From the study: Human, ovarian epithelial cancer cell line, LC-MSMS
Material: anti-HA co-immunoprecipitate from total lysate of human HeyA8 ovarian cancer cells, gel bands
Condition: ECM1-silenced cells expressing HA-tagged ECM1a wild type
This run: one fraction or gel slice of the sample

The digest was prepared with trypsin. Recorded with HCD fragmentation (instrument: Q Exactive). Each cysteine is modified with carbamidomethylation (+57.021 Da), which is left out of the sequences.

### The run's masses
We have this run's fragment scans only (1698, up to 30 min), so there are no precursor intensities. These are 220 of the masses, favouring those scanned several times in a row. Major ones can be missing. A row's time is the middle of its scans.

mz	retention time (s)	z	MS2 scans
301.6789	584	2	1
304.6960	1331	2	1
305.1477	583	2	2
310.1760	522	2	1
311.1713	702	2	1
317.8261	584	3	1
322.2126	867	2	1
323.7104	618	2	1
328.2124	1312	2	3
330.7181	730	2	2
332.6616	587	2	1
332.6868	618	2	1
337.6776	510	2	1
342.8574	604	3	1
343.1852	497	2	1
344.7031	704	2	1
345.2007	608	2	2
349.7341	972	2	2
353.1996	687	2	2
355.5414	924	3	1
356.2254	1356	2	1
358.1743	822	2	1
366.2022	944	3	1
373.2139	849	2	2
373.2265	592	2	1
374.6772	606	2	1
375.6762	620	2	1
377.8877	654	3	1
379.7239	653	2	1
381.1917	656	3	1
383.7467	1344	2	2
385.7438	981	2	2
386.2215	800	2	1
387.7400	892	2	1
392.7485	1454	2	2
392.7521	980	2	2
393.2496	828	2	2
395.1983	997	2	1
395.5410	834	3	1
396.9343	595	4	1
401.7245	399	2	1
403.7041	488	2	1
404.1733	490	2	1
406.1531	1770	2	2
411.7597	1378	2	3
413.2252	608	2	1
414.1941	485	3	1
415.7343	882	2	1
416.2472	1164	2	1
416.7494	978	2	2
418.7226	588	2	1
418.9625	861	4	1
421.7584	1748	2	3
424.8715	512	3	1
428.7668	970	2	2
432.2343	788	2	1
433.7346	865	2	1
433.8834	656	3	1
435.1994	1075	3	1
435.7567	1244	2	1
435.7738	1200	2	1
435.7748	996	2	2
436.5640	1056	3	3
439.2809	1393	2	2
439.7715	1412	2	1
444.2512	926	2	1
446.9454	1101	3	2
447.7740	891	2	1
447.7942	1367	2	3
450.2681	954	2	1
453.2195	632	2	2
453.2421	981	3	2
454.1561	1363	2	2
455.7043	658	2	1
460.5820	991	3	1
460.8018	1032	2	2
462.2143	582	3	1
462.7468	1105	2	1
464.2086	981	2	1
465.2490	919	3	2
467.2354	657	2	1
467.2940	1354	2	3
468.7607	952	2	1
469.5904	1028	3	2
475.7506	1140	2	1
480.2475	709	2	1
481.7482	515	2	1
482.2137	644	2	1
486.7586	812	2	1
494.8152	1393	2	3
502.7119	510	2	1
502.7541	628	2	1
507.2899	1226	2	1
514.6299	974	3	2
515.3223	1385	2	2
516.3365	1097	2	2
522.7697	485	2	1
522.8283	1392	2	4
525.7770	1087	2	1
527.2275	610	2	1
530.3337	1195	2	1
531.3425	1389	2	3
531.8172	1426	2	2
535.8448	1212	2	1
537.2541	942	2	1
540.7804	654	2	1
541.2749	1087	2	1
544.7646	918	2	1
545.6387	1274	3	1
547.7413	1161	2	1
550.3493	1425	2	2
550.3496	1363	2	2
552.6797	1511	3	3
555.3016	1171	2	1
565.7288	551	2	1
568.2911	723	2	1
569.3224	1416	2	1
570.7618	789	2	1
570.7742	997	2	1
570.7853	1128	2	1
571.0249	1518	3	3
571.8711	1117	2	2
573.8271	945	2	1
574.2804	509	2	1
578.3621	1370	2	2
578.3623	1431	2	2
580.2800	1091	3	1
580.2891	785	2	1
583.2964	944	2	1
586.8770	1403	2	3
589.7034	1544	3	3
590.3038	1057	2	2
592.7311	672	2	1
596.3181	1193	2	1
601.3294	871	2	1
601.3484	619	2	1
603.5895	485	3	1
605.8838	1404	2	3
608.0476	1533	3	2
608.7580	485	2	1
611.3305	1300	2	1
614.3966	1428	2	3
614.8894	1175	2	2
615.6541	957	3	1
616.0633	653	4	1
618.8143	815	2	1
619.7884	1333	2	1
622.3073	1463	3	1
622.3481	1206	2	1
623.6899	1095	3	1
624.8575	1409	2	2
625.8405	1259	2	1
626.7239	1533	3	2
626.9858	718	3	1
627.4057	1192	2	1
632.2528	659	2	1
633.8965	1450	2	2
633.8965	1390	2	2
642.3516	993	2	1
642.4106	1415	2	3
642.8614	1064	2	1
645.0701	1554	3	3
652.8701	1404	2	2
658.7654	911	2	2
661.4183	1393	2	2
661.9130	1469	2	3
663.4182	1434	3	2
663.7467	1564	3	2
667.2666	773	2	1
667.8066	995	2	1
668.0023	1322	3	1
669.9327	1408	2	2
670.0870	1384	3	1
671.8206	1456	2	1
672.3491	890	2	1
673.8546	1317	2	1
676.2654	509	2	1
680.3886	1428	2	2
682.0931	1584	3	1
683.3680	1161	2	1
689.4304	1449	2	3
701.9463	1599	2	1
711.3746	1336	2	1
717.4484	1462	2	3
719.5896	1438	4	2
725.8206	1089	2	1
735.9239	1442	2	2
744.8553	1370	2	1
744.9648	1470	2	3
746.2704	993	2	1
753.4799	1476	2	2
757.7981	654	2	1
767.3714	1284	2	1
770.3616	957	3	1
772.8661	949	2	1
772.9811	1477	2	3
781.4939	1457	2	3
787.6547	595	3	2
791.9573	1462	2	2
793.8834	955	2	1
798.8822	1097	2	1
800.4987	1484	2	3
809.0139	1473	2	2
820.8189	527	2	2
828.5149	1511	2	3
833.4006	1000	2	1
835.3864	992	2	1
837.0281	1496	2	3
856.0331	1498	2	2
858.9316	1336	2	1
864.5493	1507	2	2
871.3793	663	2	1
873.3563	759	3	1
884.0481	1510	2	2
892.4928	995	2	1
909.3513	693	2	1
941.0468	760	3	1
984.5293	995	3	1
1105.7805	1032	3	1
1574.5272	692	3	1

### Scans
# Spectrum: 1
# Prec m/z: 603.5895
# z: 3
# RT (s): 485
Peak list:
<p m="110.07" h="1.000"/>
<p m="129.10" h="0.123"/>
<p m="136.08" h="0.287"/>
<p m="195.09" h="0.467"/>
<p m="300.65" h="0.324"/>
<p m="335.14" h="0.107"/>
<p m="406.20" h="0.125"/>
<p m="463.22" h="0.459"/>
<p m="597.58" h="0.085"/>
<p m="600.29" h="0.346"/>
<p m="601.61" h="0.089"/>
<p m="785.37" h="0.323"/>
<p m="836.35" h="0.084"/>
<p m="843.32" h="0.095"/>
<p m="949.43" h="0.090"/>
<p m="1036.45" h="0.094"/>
What each peak is: 406.20: y4, 463.22: y5 +G, 600.29: y6 +H, 300.65: y6²⁺, 785.37: y8 +GQ, 836.35: y18²⁺, 195.09: b2 +HG, 335.14: b8-H2O²⁺, 843.32: b10-H2O, 597.58: p-H2O³⁺, 110.07: immonium H, 136.08: immonium Y
Plausible peptides: {"HGSSSGSSSSYGQHGSGSR": "90%"}

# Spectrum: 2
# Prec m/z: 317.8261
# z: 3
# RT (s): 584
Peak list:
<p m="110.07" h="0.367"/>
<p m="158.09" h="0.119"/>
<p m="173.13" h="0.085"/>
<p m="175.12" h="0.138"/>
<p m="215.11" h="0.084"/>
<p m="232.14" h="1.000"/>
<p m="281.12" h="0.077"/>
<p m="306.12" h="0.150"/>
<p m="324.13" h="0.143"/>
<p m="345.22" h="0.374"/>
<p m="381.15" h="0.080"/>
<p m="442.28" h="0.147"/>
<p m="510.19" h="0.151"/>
What each peak is: 175.12: y1 +R, 232.14: y2 +G, 345.22: y3 +I, 442.28: y4 +P, 324.13: b3 +ADH, 381.15: b4 +G, 510.19: b5 +E, 158.09: y1-NH3, 215.11: y2-NH3, 306.12: b3-H2O, 110.07: immonium H
Plausible peptides: {"ADHGEPIGR": "99%"}

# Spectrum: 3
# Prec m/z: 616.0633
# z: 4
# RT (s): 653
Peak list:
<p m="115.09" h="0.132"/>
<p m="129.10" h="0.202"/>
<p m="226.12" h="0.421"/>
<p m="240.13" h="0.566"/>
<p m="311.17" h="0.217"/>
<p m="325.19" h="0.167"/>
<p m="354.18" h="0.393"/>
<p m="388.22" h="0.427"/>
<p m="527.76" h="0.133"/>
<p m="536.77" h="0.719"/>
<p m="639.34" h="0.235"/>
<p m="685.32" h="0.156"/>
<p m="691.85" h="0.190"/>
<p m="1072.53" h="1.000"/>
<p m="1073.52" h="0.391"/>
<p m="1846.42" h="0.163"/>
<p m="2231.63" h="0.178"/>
What each peak is: 388.22: y4, 1072.53: y11, 536.77: y11²⁺, 691.85: y15²⁺, 639.34: b6, 129.10: y1-H2O, 527.76: y11-H2O²⁺, 226.12: b2-H2O, 311.17: b6-H2O²⁺, 240.13: internal PAA, 325.19: internal PVQ, 354.18: internal QPQ
Plausible peptides: {"DKAPVQPQQSPAAAPGGTDEKPSGK": "60%"}

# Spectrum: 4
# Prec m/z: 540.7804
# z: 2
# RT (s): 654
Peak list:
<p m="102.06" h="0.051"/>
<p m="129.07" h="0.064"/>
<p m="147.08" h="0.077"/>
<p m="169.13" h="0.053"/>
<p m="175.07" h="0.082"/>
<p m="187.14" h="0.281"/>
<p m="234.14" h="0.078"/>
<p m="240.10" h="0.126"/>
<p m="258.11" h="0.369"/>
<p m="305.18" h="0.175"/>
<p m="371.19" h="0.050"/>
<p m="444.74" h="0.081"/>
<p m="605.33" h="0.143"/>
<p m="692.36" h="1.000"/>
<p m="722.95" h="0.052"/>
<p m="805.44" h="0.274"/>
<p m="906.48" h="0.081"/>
What each peak is: 234.14: y2 +SK, 305.18: y3 +A, 605.33: y6 +SNV, 692.36: y7 +S, 805.44: y8 +I, 906.48: y9 +T, 175.07: b2 +SS, 444.74: y9-H2O²⁺, 258.11: b3-H2O, 147.08: a2
Plausible peptides: {"SSTISSNVASK": "99%"}

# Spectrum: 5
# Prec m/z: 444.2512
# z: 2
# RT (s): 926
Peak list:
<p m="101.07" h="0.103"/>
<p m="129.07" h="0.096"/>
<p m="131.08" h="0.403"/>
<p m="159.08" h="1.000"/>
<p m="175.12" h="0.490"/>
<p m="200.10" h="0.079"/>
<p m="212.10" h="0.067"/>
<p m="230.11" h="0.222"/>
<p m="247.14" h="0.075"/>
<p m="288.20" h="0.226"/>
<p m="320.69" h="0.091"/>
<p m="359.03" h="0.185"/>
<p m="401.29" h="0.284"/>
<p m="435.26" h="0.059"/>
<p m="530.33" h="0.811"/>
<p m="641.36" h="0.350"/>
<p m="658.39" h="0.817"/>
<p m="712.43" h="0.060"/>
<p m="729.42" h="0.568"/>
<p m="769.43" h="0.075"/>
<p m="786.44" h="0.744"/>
What each peak is: 175.12: y1 +R, 288.20: y2 +L, 401.29: y3 +L, 530.33: y4 +E, 658.39: y5 +Q, 729.42: y6 +A, 786.44: y7 +G, 159.08: b2 +TG, 230.11: b3 +A, 641.36: y5-NH3, 320.69: y5-H2O²⁺, 769.43: y7-NH3, 212.10: b3-H2O, 131.08: a2, 129.07: internal GA, 200.10: internal AQ, 101.07: immonium Q
Plausible peptides: {"TGAQELLR": "99%"}

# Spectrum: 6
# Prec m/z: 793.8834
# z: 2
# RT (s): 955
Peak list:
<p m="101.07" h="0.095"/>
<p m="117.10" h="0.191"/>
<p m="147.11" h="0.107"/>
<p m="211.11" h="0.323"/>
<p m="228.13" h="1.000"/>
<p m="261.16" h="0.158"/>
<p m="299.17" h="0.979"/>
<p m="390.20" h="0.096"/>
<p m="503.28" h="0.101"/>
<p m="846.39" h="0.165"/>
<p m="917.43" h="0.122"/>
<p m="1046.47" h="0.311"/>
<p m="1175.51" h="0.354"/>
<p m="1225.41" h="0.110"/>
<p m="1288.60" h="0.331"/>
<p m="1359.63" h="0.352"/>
What each peak is: 147.11: y1 +K, 261.16: y2 +N, 390.20: y3 +E, 503.28: y4 +L, 846.39: y7 +NND, 917.43: y8 +A, 1046.47: y9 +E, 1175.51: y10 +E, 1288.60: y11 +L, 1359.63: y12 +A, 228.13: b2 +VQ, 299.17: b3 +A, 211.11: b2-NH3, 101.07: immonium Q
Plausible peptides: {"VQALEEANNDLENK": "99%"}

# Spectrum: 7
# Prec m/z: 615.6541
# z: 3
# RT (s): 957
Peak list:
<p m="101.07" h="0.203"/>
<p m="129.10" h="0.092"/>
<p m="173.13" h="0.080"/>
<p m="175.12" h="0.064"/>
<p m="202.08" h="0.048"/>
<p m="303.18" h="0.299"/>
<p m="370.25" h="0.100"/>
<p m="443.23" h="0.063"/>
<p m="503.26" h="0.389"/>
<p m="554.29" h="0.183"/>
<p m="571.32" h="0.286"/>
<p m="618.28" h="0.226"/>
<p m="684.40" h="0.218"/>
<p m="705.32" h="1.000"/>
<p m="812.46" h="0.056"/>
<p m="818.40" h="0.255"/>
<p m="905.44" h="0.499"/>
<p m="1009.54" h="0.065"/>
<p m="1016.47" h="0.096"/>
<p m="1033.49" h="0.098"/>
What each peak is: 175.12: y1 +R, 303.18: y2 +Q, 503.26: y4 +AE, 618.28: y5 +D, 705.32: y6 +S, 818.40: y7 +I, 905.44: y8 +S, 1033.49: y9 +Q, 370.25: b3 +KQI, 571.32: b5 +SN, 684.40: b6 +L, 812.46: b7 +Q, 1016.47: y9-NH3, 554.29: b5-NH3, 1009.54: b9-H2O, 202.08: internal SN, 443.23: internal QISN, 101.07: immonium Q
Plausible peptides: {"KQISNLQQSISDAEQR": "99%"}

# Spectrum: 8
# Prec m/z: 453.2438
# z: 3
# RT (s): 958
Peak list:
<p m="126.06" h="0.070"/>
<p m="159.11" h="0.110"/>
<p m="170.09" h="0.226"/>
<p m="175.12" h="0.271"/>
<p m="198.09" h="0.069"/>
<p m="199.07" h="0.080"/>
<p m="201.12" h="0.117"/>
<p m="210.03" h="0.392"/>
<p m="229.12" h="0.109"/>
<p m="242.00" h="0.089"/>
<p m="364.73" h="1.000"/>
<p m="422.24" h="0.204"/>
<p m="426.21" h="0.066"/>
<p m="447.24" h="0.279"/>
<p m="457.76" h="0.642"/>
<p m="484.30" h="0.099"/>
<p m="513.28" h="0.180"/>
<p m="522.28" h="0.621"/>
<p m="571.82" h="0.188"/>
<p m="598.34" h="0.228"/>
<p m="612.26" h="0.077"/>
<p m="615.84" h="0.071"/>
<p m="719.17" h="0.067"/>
What each peak is: 175.12: y1 +R, 364.73: y6²⁺, 422.24: y7²⁺ +D, 457.76: y8²⁺ +A, 522.28: y9²⁺ +E, 571.82: y10²⁺ +V, 484.30: y4-NH3, 598.34: y5-NH3, 513.28: y9-H2O²⁺, 198.09: b2-H2O, 199.07: b2-NH3, 612.26: b6-H2O, 447.24: p-H2O³⁺, 201.12: internal VE-CO, 229.12: internal VE
Plausible peptides: {"QSVEADINGLRR": "99%"}

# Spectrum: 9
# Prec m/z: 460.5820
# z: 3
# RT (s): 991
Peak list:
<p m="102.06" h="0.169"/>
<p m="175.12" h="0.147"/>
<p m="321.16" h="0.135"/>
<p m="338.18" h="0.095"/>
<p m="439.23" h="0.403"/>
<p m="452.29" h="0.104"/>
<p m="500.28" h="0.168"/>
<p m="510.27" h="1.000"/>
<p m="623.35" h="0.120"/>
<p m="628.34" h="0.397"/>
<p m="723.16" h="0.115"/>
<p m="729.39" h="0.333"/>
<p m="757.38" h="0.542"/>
What each peak is: 175.12: y1 +R, 338.18: y2 +Y, 439.23: y3 +T, 510.27: y4 +A, 623.35: y5 +I, 500.28: b4, 628.34: b5 +Q, 757.38: b6 +E, 321.16: y2-NH3, 729.39: a6, 102.06: immonium E
Plausible peptides: {"TRLEQEIATYR": "99%"}

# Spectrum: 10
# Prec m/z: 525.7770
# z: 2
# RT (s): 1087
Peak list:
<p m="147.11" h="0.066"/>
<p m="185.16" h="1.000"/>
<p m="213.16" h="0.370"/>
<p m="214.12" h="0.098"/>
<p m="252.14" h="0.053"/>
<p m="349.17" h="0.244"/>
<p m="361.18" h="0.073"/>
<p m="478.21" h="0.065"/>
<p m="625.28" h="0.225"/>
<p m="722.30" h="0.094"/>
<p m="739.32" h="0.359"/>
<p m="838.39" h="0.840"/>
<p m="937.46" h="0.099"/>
What each peak is: 147.11: y1 +K, 349.17: y3 +SD, 478.21: y4 +E, 625.28: y5 +F, 739.32: y6 +N, 838.39: y7 +V, 937.46: y8 +V, 213.16: b2 +LV, 722.30: y6-NH3, 185.16: a2, 214.12: internal VN, 361.18: internal VNF
Plausible peptides: {"LVVNFESDK": "99%"}

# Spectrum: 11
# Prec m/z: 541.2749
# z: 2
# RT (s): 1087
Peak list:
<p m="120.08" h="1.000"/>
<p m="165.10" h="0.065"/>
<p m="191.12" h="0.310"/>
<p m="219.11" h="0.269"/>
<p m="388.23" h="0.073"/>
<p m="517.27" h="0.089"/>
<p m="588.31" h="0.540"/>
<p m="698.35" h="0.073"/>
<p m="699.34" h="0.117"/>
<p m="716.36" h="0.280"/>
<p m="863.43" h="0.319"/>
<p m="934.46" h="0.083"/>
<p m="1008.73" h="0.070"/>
What each peak is: 388.23: y3 +VNR, 517.27: y4 +E, 588.31: y5 +A, 716.36: y6 +Q, 863.43: y7 +F, 934.46: y8 +A, 219.11: b2 +FA, 698.35: y6-H2O, 699.34: y6-NH3, 191.12: a2, 120.08: immonium F
Plausible peptides: {"FAFQAEVNR": "99%"}

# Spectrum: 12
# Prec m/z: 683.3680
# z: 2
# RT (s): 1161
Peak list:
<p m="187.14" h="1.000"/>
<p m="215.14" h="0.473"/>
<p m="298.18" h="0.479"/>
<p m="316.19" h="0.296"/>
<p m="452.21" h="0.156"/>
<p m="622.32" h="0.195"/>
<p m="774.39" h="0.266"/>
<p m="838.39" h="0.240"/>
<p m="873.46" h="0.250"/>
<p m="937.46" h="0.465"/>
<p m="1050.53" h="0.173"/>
What each peak is: 452.21: y4, 622.32: y6 +GI, 838.39: y8 +DT, 937.46: y9 +V, 215.14: b2 +TL, 316.19: b3 +T, 774.39: y8-CH4SO, 873.46: y9-CH4SO, 298.18: b3-H2O, 187.14: a2
Plausible peptides: {"TLTIVDTGIGM[Oxidation]TK": "50%", "TLTLVDTGIGM[Oxidation]TK": "50%"}

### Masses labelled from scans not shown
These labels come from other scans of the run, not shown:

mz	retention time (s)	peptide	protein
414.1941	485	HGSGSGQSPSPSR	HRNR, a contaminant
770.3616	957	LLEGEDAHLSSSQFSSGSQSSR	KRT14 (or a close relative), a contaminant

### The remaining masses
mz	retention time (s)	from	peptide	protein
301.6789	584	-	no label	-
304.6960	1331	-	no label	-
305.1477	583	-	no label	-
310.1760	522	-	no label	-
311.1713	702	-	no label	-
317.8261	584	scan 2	ADHGEPIGR	HSP90AB1 (or a close relative)
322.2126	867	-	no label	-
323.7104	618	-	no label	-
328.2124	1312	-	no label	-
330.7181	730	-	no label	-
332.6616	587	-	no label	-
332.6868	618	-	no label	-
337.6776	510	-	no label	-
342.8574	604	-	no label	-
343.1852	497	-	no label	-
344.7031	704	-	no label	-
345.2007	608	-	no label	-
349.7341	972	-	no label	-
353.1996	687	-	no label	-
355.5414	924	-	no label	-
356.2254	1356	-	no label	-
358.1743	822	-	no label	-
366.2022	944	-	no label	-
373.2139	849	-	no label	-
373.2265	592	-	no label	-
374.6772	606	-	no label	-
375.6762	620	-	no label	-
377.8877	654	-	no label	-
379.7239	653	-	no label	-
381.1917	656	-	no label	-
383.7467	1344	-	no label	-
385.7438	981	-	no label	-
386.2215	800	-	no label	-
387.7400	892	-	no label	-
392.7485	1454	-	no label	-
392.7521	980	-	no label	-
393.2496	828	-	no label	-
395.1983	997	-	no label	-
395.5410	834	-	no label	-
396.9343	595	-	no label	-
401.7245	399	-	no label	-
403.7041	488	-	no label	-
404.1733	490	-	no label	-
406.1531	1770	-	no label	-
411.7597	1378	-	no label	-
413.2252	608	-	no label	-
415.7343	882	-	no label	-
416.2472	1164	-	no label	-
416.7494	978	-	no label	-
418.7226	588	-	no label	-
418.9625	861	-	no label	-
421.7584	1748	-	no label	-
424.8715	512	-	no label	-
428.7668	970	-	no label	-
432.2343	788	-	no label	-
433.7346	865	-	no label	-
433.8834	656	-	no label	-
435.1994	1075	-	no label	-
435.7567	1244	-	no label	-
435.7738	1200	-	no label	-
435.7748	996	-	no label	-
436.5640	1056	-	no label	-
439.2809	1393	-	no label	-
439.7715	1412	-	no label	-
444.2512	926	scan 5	TGAQELLR	GSN
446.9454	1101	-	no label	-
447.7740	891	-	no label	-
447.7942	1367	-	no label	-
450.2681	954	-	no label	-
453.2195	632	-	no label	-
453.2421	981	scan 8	QSVEADINGLRR	KRT10 (or a close relative), a contaminant
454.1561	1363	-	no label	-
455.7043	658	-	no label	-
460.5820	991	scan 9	TRLEQEIATYR	KRT14 (or a close relative), a contaminant
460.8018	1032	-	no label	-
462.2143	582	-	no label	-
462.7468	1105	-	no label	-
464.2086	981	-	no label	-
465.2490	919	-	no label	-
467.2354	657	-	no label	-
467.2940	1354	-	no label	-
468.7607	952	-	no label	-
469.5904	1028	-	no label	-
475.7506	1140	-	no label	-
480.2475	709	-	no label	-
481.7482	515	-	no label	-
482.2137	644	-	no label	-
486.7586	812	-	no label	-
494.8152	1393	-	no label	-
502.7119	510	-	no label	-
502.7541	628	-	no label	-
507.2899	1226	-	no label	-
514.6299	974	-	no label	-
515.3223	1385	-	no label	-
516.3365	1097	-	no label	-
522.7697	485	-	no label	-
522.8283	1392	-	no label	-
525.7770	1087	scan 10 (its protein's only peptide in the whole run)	LVVNFESDK	TGM2 (rests on one peptide)
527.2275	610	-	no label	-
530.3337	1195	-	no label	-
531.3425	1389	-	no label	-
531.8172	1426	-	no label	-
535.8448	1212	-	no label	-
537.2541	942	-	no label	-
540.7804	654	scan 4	SSTISSNVASK	KRT2 (or a close relative), a contaminant
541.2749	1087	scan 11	FAFQAEVNR	HSP90B1
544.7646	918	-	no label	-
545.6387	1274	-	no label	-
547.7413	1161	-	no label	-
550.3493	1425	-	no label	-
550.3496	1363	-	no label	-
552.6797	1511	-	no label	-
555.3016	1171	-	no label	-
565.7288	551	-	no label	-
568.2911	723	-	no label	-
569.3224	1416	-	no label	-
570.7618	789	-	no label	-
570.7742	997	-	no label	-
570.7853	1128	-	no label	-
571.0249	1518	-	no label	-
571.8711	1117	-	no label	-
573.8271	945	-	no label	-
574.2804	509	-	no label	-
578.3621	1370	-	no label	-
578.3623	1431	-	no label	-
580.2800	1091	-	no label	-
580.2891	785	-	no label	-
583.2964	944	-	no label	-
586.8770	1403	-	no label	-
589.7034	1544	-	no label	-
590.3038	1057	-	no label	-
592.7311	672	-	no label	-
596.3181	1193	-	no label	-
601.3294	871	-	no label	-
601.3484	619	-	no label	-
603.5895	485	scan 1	HGSSSGSSSSYGQHGSGSR	HRNR, a contaminant
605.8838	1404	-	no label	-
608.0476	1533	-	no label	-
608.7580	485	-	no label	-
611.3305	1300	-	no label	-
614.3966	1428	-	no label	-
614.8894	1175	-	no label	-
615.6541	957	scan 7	KQISNLQQSISDAEQR	KRT1 (or a close relative), a contaminant
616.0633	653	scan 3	DKAPVQPQQSPAAAPGGTDEKPSGK (uncertain)	PSMD2, if the peptide is right
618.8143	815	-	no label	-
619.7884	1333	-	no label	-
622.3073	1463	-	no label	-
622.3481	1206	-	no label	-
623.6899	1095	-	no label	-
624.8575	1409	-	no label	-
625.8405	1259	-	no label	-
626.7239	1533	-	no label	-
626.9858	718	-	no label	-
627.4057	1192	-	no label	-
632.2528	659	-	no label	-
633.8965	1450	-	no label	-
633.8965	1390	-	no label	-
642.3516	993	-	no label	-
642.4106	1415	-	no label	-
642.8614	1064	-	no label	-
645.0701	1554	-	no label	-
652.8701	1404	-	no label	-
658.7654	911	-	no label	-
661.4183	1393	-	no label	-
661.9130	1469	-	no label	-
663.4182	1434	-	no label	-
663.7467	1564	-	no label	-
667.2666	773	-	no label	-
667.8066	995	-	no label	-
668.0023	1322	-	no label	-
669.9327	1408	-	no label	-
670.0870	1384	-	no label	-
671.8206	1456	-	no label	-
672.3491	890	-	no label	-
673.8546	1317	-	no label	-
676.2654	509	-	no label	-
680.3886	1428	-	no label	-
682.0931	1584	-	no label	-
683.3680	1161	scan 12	TLTIVDTGIGM[Oxidation]TK (I or L uncertain)	HSP90AA1 (or a close relative)
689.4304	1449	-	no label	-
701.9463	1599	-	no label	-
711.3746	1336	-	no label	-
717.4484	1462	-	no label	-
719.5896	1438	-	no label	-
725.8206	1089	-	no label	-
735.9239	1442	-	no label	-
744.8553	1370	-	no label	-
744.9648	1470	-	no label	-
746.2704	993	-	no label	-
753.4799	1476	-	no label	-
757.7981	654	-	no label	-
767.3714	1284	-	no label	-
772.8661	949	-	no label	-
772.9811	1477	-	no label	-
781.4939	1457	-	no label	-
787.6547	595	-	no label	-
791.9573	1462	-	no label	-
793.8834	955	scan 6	VQALEEANNDLENK	KRT9 (or a close relative), a contaminant
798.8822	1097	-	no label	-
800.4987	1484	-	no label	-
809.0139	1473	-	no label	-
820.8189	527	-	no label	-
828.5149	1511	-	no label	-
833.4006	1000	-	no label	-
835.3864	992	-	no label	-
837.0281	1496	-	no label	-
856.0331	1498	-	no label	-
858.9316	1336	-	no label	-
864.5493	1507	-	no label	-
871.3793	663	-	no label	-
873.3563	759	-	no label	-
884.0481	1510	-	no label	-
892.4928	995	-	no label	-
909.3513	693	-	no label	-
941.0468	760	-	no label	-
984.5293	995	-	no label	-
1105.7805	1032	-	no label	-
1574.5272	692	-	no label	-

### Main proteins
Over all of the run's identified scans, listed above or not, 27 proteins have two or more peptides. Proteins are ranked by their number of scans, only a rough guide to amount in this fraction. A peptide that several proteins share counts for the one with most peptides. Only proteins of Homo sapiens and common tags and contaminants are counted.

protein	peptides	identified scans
Keratin, type II cytoskeletal 1 (KRT1, P04264), a common contaminant	20	25
Keratin, type II cytoskeletal 2 epidermal (KRT2, P35908), a common contaminant	19	23
Keratin, type I cytoskeletal 10 (KRT10, P13645), a common contaminant	17	19
Keratin, type I cytoskeletal 9 (KRT9, P35527), a common contaminant	16	18
Heat shock protein HSP 90-alpha (HSP90AA1, P07900)	15	16
Albumin (ALB, P02769, Bos taurus), a common contaminant	10	10
Gelsolin (GSN, P06396)	9	10
Trypsin (P00761, Sus scrofa), a common contaminant	6	9
Keratin, type I cytoskeletal 14 (KRT14, P02533), a common contaminant	6	6
26S proteasome non-ATPase regulatory subunit 2 (PSMD2, Q13200)	6	6
Keratin, type II cytoskeletal 5 (KRT5, P13647), a common contaminant	5	5
Hornerin (HRNR, Q86YZ3), a common contaminant	5	5
Alpha-actinin-4 (ACTN4, O43707)	4	4
Importin subunit beta-1 (KPNB1, Q14974)	4	4
Heat shock protein HSP 90-beta (HSP90AB1, P08238)	3	4
Desmoplakin (DSP, P15924)	3	3
Calnexin (CANX, P27824)	3	3
Myosin-9 (MYH9, P35579)	3	3
Extracellular matrix protein 1 (ECM1, Q16610)	2	2
Endoplasmin (HSP90B1, P14625)	2	2
Transferrin receptor protein 1 (TFRC, P02786)	2	2
Albumin (ALB, P02768)	2	2
Interleukin enhancer-binding factor 3 (ILF3, Q12906)	2	2
Dermcidin (DCD, P81605), a common contaminant	2	2
Desmoglein-1 (DSG1, Q02413), a common contaminant	2	2
Glucosidase 2 subunit beta (PRKCSH, P14314)	2	2
Splicing factor, proline- and glutamine-rich (SFPQ, P23246)	2	2